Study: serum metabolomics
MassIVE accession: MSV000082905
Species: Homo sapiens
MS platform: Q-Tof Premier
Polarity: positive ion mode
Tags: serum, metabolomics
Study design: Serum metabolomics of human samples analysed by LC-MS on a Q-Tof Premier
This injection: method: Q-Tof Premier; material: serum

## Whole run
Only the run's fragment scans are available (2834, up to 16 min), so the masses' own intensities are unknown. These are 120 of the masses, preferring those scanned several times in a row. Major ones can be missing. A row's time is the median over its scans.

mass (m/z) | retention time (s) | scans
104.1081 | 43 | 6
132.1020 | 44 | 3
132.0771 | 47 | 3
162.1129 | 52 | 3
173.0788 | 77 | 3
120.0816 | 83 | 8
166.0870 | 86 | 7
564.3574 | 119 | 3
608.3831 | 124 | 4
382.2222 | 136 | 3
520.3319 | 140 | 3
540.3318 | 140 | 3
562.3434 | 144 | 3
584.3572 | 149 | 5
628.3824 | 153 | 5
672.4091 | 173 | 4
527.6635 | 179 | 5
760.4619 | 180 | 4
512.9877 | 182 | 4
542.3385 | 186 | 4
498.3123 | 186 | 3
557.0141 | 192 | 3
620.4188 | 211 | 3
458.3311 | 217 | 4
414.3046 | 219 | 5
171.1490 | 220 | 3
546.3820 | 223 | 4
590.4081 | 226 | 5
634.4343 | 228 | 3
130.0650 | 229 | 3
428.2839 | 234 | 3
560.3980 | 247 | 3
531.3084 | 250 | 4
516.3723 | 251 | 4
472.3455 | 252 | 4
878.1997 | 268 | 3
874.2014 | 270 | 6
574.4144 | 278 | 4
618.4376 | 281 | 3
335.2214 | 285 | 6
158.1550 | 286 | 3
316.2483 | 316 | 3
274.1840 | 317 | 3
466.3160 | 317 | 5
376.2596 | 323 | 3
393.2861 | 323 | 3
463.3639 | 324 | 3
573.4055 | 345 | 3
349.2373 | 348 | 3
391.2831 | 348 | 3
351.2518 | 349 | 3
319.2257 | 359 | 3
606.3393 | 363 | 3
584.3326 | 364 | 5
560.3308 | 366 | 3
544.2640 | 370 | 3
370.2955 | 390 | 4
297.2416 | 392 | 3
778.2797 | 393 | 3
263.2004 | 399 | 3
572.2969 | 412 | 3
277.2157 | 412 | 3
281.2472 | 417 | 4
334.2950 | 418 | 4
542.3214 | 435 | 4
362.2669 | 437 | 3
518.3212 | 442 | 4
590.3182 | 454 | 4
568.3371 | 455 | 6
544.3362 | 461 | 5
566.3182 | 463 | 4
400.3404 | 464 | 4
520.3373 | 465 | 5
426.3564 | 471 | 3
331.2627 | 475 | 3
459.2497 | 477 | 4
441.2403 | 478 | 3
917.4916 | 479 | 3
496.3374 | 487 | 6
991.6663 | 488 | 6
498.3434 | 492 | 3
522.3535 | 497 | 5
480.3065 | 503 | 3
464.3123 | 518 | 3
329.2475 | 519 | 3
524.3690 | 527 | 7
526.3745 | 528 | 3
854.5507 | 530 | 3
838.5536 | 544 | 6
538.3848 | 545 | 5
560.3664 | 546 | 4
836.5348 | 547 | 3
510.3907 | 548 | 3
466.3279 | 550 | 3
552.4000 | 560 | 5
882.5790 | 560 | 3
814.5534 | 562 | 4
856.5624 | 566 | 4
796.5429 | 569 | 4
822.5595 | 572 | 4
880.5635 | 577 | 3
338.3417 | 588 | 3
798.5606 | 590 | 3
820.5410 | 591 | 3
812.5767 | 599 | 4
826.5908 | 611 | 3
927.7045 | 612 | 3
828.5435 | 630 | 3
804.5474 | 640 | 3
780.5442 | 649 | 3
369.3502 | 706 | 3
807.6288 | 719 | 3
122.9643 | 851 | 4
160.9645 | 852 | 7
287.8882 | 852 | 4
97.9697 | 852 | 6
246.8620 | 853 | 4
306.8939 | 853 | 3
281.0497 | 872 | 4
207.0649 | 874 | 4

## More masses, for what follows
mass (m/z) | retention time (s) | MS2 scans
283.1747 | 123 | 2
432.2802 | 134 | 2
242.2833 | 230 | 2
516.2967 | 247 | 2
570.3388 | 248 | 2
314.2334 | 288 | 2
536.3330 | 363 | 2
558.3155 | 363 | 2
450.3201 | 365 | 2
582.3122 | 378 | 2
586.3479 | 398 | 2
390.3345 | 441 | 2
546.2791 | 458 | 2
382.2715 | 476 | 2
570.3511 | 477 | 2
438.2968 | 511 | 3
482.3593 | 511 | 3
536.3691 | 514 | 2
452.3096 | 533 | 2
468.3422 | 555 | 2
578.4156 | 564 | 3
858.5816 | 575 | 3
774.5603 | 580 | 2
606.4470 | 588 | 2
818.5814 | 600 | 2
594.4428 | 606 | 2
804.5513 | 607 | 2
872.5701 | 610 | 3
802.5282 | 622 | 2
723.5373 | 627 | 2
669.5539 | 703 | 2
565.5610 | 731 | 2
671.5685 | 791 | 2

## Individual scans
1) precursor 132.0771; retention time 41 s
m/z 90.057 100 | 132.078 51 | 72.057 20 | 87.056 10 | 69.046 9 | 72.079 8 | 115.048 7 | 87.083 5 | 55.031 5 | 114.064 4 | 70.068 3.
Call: Neutral formula C4H9N3O2 ([M+H]+); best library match Creatine, SMILES CN(CC(=O)O)C(=N)N. Class: Organic acids and derivatives / Carboxylic acids and derivatives.

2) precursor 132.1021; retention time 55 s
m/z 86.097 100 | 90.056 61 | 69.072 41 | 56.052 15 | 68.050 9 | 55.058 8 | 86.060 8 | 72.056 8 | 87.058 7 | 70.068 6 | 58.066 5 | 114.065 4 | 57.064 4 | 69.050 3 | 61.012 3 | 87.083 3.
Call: Neutral losses: C3H6 to 90.056, CH2O2 to 86.097. [M+H]+ of C6H13NO2; a weak lead is Isoleucine, CCC(C)C(N)C(=O)O or something close to it. Estimated probability 0.65. Class: Carboxylic acids and derivatives. This scan alone may not settle the call.

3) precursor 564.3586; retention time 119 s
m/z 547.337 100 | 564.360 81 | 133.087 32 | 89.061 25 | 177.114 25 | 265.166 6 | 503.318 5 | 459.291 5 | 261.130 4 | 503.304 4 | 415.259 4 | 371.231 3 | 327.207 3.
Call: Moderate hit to dodecaethylene glycol, OCCOCCOCCOCCOCCOCCOCCOCCOCCOCCOCCOCCO; C24H50O13 as [M+NH4]+. The formula is firmer than the structure. Compound class: Organic oxygen compounds / Organooxygen compounds.

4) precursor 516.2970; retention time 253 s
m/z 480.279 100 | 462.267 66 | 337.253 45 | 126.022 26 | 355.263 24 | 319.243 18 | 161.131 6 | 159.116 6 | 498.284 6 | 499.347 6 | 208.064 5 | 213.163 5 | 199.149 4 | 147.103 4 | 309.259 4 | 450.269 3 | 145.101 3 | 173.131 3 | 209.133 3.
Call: C26H45NO7S, [M+H]+: taurohyocholic acid or an isomer (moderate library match). OC1CCC2(C)C(C1)C(O)C(O)C1C3CCC(C(C)CCC(=O)NCCS(=O)(=O)O)C3(C)CCC12. (Lipids and lipid-like molecules / Steroids and steroid derivatives)

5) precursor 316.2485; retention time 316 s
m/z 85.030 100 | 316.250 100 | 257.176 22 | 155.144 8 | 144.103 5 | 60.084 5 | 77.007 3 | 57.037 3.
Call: [M+H]+ of CAR 10:0, C17H33NO4; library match, given at the level the spectrum supports. Class: acylcarnitine.

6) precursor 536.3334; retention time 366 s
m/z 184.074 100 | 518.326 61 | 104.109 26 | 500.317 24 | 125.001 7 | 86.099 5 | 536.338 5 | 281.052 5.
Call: Neutral losses: H2O to 518.326, 2 H2O to 500.317. A weak lead: LPC 18:2;O, C26H50NO8P, [M+H]+. Estimated probability 0.92.

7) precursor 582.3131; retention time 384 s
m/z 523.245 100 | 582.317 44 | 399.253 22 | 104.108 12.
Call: Neutral losses: C3H9N to 523.245. Probably PC 20:3, C28H50NO8P, as [M+Na]+. Estimated probability 0.85.

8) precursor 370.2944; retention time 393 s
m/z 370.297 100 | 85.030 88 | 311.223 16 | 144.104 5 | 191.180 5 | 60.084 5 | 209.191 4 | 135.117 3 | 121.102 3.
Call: acylcarnitine; CAR 14:1; C21H39NO4; [M+H]+. The chain is known only by its carbons and double bonds.

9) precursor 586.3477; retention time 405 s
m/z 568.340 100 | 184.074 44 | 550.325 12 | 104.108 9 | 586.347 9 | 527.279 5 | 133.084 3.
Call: Neutral losses: H2O to 568.340. Probably PC 20:1, C28H54NO8P, as [M+Na]+. Another ion of the same compound would help confirm this. Estimated probability 0.79.

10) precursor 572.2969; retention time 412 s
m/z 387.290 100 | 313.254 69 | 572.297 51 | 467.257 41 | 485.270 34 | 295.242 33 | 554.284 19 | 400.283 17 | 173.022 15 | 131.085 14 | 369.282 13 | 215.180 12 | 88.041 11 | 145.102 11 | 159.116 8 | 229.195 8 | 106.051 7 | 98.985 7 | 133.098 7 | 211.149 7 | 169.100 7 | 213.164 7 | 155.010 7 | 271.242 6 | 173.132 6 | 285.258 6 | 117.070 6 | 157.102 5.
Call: Assigned product ions: 467.257 C25H40O6P+, 387.290 C25H39O3+, 313.254 C22H33O+. A weak lead: LPS 22:5, C28H46NO9P, [M+H]+. Estimated probability 0.60.

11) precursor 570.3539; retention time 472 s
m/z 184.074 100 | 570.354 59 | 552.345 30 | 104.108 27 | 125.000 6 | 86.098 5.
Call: LPC 22:5, C30H52NO7P, [M+H]+; lysophosphatidylcholine by its class-specific fragments. Double-bond position and branching are not determined.

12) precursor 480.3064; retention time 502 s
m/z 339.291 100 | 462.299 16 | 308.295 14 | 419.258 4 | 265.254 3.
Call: LPE 18:1, C23H46NO7P, [M+H]+; lysophosphatidylethanolamine by its class-specific fragments.

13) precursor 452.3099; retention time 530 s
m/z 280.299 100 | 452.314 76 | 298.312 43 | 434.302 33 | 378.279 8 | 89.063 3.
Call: Neutral losses: H2O to 434.302. Peaks explained: 434.302 C22H45NO5P+, 378.279 C19H41NO4P+, 298.312 C19H40NO+, 280.299 C19H38N+. A weak lead: LPE O-17:1, C22H46NO6P, [M+H]+. Estimated probability 0.64.

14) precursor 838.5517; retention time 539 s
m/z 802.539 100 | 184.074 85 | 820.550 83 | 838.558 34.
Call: Neutral losses: H2O to 820.550, 2 H2O to 802.539. A weak lead: PC 38:6;O2, C46H80NO10P, [M+H]+. Estimated probability 0.51.

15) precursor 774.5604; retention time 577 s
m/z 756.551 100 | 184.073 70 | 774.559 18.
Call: Neutral losses: H2O to 756.551. Probably PC 34:2;O, C42H80NO9P, as [M+H]+. Estimated probability 0.75.

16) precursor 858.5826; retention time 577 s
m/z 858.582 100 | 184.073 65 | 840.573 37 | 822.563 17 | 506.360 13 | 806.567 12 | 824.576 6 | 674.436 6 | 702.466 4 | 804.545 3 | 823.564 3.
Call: Neutral losses: 2 H2O to 822.563. Peaks explained: 840.573 C46H83NO10P+, 822.563 C46H81NO9P+, 506.360 C26H53NO6P+, 184.073 C5H15NO4P+. [M+H]+ of C46H84NO11P; a weak lead is CCCCCCCCCCCCCCCCCC(=O)OCC(COP(=O)([O-])OCC[N+](C)(C)C)OC(=O)CCCC=CCC1C(O)CC(=O)C1C=CC(O)CCCCC or something close to it. Estimated probability 0.50.

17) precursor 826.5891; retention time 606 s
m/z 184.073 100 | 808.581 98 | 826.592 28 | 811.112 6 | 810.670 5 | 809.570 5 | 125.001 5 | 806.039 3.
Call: Neutral losses: H2O to 808.581. Probably PC 38:4;O, C46H84NO9P, as [M+H]+. Another ion of the same compound would help confirm this. Estimated probability 0.76.

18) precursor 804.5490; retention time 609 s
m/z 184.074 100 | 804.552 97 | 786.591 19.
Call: Fragments are those of a phosphatidylcholine. Mass fits PC 38:7, C46H78NO8P, as [M+H]+. Sum composition; the individual chains are not resolved.

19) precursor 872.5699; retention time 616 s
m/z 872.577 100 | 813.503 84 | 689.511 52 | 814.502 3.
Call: Neutral losses: C3H9N to 813.503. Probably PC 40:6;O, C48H84NO9P, as [M+Na]+. Estimated probability 0.83.

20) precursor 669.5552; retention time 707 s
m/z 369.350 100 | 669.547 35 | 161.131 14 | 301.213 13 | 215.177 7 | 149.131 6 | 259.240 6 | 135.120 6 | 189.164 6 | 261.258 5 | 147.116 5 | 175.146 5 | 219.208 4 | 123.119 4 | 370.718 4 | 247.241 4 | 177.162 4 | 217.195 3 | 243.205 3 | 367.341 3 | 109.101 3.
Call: A weak lead: CE 18:3, C45H74O2, [M+Na]+. Estimated probability 0.59.

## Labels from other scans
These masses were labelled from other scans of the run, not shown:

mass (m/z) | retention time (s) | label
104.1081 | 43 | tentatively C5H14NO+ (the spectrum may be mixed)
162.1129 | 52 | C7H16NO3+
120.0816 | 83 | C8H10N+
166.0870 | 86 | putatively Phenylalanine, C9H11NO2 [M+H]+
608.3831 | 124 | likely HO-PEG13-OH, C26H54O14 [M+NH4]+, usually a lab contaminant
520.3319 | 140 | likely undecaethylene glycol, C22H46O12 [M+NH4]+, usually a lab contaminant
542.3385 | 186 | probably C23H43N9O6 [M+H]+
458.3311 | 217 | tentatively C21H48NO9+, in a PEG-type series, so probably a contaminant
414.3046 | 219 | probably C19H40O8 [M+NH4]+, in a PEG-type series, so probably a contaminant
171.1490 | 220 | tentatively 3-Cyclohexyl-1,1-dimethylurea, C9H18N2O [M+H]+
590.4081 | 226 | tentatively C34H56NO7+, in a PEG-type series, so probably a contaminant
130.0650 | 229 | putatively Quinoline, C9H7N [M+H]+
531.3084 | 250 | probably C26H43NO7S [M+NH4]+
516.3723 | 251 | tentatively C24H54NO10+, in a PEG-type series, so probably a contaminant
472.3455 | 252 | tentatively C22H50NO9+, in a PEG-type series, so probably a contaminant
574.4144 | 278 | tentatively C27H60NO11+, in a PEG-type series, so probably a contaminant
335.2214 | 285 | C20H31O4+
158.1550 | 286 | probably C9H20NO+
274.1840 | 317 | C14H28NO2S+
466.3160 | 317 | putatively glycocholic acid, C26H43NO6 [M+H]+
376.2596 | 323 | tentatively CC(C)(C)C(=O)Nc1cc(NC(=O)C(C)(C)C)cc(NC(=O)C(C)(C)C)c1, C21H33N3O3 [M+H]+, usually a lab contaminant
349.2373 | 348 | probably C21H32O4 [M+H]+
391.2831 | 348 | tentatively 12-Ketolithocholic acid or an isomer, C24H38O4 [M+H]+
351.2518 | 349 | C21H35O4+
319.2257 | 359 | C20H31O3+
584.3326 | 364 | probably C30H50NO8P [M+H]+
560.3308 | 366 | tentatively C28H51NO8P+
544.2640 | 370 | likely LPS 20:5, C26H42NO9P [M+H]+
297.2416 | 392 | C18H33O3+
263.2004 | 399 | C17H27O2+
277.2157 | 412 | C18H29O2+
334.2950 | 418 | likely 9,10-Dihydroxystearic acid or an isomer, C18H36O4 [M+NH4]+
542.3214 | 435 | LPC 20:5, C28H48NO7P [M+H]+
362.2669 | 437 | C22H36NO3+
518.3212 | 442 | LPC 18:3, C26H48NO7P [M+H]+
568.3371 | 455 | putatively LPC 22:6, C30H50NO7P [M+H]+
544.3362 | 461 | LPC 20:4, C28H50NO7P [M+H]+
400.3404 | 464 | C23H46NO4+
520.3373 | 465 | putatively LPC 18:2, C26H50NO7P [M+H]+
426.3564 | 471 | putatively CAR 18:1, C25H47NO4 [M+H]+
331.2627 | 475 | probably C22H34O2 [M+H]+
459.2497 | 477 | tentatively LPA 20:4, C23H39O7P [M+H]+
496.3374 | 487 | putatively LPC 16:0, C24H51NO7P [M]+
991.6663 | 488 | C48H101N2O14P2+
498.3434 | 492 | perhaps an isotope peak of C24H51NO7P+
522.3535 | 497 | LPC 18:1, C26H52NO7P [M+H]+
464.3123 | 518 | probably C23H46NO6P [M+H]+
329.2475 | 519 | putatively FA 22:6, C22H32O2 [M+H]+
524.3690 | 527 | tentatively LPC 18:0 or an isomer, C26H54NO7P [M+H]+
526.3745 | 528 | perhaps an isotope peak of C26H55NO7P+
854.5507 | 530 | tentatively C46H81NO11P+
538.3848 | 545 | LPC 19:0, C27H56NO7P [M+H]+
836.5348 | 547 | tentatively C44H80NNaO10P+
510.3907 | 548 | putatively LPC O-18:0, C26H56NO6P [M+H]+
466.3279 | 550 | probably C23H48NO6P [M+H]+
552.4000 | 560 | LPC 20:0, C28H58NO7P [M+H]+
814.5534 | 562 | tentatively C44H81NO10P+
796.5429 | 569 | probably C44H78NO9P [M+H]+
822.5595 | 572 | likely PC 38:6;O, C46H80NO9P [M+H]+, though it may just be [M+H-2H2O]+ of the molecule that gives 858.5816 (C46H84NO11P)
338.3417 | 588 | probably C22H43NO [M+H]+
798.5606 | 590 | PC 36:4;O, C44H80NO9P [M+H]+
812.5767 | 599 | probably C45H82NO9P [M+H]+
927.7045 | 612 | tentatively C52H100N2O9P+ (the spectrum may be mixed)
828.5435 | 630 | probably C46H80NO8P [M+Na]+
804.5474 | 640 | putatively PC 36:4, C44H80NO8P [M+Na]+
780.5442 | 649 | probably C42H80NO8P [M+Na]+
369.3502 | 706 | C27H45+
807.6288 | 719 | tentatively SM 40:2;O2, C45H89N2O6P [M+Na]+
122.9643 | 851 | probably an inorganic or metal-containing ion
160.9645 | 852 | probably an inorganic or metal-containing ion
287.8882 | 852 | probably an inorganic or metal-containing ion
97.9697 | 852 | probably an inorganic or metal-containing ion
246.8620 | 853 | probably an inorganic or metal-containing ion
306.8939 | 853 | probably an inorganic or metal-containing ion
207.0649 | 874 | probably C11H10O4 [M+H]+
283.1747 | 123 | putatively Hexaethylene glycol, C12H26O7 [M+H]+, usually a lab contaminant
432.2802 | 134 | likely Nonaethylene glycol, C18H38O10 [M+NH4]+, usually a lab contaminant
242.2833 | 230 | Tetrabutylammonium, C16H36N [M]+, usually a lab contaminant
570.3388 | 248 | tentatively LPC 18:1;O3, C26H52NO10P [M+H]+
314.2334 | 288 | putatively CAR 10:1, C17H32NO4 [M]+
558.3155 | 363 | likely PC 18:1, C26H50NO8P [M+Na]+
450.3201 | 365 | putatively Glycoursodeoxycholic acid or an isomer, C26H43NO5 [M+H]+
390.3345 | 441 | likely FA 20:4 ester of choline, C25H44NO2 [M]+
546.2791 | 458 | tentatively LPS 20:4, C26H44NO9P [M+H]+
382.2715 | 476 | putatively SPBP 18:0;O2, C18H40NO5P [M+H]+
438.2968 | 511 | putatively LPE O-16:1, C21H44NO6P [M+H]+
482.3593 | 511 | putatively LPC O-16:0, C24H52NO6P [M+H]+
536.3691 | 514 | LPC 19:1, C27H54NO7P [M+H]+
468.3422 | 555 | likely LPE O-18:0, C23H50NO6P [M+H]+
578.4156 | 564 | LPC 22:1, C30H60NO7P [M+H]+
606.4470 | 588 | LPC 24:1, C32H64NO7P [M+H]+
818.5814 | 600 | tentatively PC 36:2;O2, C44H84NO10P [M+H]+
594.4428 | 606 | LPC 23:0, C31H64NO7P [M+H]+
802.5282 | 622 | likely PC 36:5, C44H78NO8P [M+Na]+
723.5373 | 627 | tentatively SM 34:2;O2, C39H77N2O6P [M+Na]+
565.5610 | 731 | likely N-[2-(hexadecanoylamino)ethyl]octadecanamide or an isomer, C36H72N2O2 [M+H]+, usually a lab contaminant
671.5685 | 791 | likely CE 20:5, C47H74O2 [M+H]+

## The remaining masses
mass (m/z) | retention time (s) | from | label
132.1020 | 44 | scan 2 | tentatively Isoleucine or an isomer, C6H13NO2 [M+H]+
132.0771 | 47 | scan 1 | putatively Creatine, C4H9N3O2 [M+H]+
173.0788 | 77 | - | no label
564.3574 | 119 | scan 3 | tentatively dodecaethylene glycol or an isomer, C24H50O13 [M+NH4]+, usually a lab contaminant
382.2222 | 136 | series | probably an ethoxylated polymer, in a series with steps of C2H4O
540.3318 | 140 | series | probably an ethoxylated polymer, in a series with steps of C2H4O
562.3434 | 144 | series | probably an ethoxylated polymer, in a series with steps of C2H4O
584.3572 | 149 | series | probably an ethoxylated polymer, in a series with steps of C2H4O
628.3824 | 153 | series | probably an ethoxylated polymer, in a series with steps of C2H4O
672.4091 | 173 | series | probably an ethoxylated polymer, in a series with steps of C2H4O
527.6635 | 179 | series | probably an ethoxylated polymer, in a series with steps of C2H4O
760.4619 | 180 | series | probably an ethoxylated polymer, in a series with steps of C2H4O
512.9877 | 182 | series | probably an ethoxylated polymer, in a series with steps of C2H4O
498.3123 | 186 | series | probably an ethoxylated polymer, in a series with steps of C2H4O
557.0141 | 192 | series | probably an ethoxylated polymer, in a series with steps of C2H4O
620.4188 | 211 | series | probably an ethoxylated polymer, in a series with steps of C2H4O
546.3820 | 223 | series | probably an ethoxylated polymer, in a series with steps of C2H4O
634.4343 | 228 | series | probably an ethoxylated polymer, in a series with steps of C2H4O
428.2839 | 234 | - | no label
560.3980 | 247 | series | probably an ethoxylated polymer, in a series with steps of C2H4O
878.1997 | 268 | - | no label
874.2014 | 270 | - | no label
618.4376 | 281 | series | probably an ethoxylated polymer, in a series with steps of C2H4O
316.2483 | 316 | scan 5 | putatively CAR 10:0, C17H33NO4 [M+H]+
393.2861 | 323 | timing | probably [M+NH4]+ of the molecule that gives 376.2596 (C21H33N3O3), usually a lab contaminant
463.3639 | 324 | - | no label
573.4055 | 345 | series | probably an ethoxylated polymer, in a series with steps of C2H4O
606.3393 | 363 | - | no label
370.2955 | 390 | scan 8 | CAR 14:1, C21H39NO4 [M+H]+
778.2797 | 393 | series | probably an ethoxylated polymer, in a series with steps of C2H4O
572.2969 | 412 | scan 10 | tentatively LPS 22:5, C28H46NO9P [M+H]+
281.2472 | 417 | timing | probably [M+H-2H2O]+ of the molecule that gives 334.2950 (likely 9,10-Dihydroxystearic acid or an isomer)
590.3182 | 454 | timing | probably [M+Na]+ of the molecule that gives 568.3371 (putatively LPC 22:6)
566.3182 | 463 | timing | probably [M+Na]+ of the molecule that gives 544.3362 (LPC 20:4)
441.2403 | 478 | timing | probably [M+H-H2O]+ of the molecule that gives 459.2497 (tentatively LPA 20:4)
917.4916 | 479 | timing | probably [2M+H]+ of the molecule that gives 459.2497 (tentatively LPA 20:4)
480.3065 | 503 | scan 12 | LPE 18:1, C23H46NO7P [M+H]+
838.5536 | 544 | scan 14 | tentatively PC 38:6;O2, C46H80NO10P [M+H]+
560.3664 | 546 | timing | probably [M+Na]+ of the molecule that gives 538.3848 (LPC 19:0)
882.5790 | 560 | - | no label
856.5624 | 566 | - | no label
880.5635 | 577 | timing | probably [M+Na]+ of the molecule that gives 858.5816 (C46H84NO11P)
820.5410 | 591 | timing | probably [M+Na]+ of the molecule that gives 798.5606 (PC 36:4;O)
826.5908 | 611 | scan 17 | likely PC 38:4;O, C46H84NO9P [M+H]+
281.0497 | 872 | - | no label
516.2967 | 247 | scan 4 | tentatively taurohyocholic acid or an isomer, C26H45NO7S [M+H]+
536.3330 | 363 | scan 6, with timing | probably [M+H]+ of the molecule that gives 558.3155 (likely PC 18:1)
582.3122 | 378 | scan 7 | likely PC 20:3, C28H50NO8P [M+Na]+
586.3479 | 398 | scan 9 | likely PC 20:1, C28H54NO8P [M+Na]+
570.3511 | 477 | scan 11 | LPC 22:5, C30H52NO7P [M+H]+
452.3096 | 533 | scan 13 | tentatively LPE O-17:1, C22H46NO6P [M+H]+
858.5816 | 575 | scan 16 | tentatively CCCCCCCCCCCCCCCCCC(=O)OCC(COP(=O)([O-])OCC[N+](C)(C)C)OC(=O)CCCC=CCC1C(O)CC(=O)C1C=CC(O)CCCCC or an isomer, C46H84NO11P [M+H]+
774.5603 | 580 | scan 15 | likely PC 34:2;O, C42H80NO9P [M+H]+
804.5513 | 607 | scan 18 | PC 38:7, C46H78NO8P [M+H]+
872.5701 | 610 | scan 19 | likely PC 40:6;O, C48H84NO9P [M+Na]+
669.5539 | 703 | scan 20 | tentatively CE 18:3, C45H74O2 [M+Na]+

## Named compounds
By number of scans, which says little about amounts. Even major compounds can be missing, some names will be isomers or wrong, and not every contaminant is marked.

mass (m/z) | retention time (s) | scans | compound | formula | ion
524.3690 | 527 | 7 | tentatively LPC 18:0 or an isomer | C26H54NO7P | [M+H]+
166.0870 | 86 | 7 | putatively Phenylalanine | C9H11NO2 | [M+H]+
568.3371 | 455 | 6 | putatively LPC 22:6 | C30H50NO7P | [M+H]+
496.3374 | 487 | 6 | putatively LPC 16:0 | C24H51NO7P | [M]+
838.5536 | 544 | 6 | tentatively PC 38:6;O2 | C46H80NO10P | [M+H]+
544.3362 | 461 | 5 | LPC 20:4 | C28H50NO7P | [M+H]+
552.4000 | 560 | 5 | LPC 20:0 | C28H58NO7P | [M+H]+
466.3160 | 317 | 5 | putatively glycocholic acid | C26H43NO6 | [M+H]+
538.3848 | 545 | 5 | LPC 19:0 | C27H56NO7P | [M+H]+
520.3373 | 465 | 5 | putatively LPC 18:2 | C26H50NO7P | [M+H]+
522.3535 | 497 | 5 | LPC 18:1 | C26H52NO7P | [M+H]+
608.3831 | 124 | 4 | likely HO-PEG13-OH, usually a lab contaminant | C26H54O14 | [M+NH4]+
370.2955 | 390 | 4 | CAR 14:1 | C21H39NO4 | [M+H]+
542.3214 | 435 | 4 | LPC 20:5 | C28H48NO7P | [M+H]+
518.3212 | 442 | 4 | LPC 18:3 | C26H48NO7P | [M+H]+
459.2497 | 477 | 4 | tentatively LPA 20:4 | C23H39O7P | [M+H]+
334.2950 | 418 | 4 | likely 9,10-Dihydroxystearic acid or an isomer | C18H36O4 | [M+NH4]+
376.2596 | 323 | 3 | tentatively CC(C)(C)C(=O)Nc1cc(NC(=O)C(C)(C)C)cc(NC(=O)C(C)(C)C)c1, usually a lab contaminant | C21H33N3O3 | [M+H]+
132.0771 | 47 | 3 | putatively Creatine | C4H9N3O2 | [M+H]+
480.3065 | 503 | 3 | LPE 18:1 | C23H46NO7P | [M+H]+
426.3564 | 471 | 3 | putatively CAR 18:1 | C25H47NO4 | [M+H]+
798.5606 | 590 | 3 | PC 36:4;O | C44H80NO9P | [M+H]+
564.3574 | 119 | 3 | tentatively dodecaethylene glycol or an isomer, usually a lab contaminant | C24H50O13 | [M+NH4]+
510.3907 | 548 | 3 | putatively LPC O-18:0 | C26H56NO6P | [M+H]+
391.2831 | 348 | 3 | tentatively 12-Ketolithocholic acid or an isomer | C24H38O4 | [M+H]+
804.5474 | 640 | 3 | putatively PC 36:4 | C44H80NO8P | [M+Na]+
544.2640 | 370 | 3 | likely LPS 20:5 | C26H42NO9P | [M+H]+
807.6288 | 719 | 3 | tentatively SM 40:2;O2 | C45H89N2O6P | [M+Na]+
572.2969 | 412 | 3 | tentatively LPS 22:5 | C28H46NO9P | [M+H]+
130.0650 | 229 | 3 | putatively Quinoline | C9H7N | [M+H]+
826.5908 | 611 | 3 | likely PC 38:4;O | C46H84NO9P | [M+H]+
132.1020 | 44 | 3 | tentatively Isoleucine or an isomer | C6H13NO2 | [M+H]+
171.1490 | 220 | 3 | tentatively 3-Cyclohexyl-1,1-dimethylurea | C9H18N2O | [M+H]+
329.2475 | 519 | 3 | putatively FA 22:6 | C22H32O2 | [M+H]+
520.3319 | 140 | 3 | likely undecaethylene glycol, usually a lab contaminant | C22H46O12 | [M+NH4]+
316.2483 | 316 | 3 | putatively CAR 10:0 | C17H33NO4 | [M+H]+
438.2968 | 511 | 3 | putatively LPE O-16:1 | C21H44NO6P | [M+H]+
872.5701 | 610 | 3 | likely PC 40:6;O | C48H84NO9P | [M+Na]+
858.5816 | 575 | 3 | tentatively CCCCCCCCCCCCCCCCCC(=O)OCC(COP(=O)([O-])OCC[N+](C)(C)C)OC(=O)CCCC=CCC1C(O)CC(=O)C1C=CC(O)CCCCC or an isomer | C46H84NO11P | [M+H]+
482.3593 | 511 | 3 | putatively LPC O-16:0 | C24H52NO6P | [M+H]+
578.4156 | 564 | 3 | LPC 22:1 | C30H60NO7P | [M+H]+
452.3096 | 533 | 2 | tentatively LPE O-17:1 | C22H46NO6P | [M+H]+
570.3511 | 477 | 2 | LPC 22:5 | C30H52NO7P | [M+H]+
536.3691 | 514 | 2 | LPC 19:1 | C27H54NO7P | [M+H]+
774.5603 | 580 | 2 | likely PC 34:2;O | C42H80NO9P | [M+H]+
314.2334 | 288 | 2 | putatively CAR 10:1 | C17H32NO4 | [M]+
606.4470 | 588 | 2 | LPC 24:1 | C32H64NO7P | [M+H]+
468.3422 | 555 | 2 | likely LPE O-18:0 | C23H50NO6P | [M+H]+
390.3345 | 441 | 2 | likely FA 20:4 ester of choline | C25H44NO2 | [M]+
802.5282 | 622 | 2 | likely PC 36:5 | C44H78NO8P | [M+Na]+
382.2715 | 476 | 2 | putatively SPBP 18:0;O2 | C18H40NO5P | [M+H]+
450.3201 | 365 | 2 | putatively Glycoursodeoxycholic acid or an isomer | C26H43NO5 | [M+H]+
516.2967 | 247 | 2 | tentatively taurohyocholic acid or an isomer | C26H45NO7S | [M+H]+
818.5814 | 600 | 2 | tentatively PC 36:2;O2 | C44H84NO10P | [M+H]+
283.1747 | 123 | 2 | putatively Hexaethylene glycol, usually a lab contaminant | C12H26O7 | [M+H]+
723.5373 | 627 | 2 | tentatively SM 34:2;O2 | C39H77N2O6P | [M+Na]+
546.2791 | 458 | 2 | tentatively LPS 20:4 | C26H44NO9P | [M+H]+
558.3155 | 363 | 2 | likely PC 18:1 | C26H50NO8P | [M+Na]+
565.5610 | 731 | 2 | likely N-[2-(hexadecanoylamino)ethyl]octadecanamide or an isomer, usually a lab contaminant | C36H72N2O2 | [M+H]+
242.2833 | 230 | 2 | Tetrabutylammonium, usually a lab contaminant | C16H36N | [M]+
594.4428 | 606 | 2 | LPC 23:0 | C31H64NO7P | [M+H]+
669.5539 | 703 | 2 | tentatively CE 18:3 | C45H74O2 | [M+Na]+
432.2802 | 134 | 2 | likely Nonaethylene glycol, usually a lab contaminant | C18H38O10 | [M+NH4]+
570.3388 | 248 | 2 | tentatively LPC 18:1;O3 | C26H52NO10P | [M+H]+
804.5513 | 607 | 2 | PC 38:7 | C46H78NO8P | [M+H]+
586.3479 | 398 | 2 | likely PC 20:1 | C28H54NO8P | [M+Na]+
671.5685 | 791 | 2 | likely CE 20:5 | C47H74O2 | [M+H]+
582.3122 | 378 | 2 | likely PC 20:3 | C28H50NO8P | [M+Na]+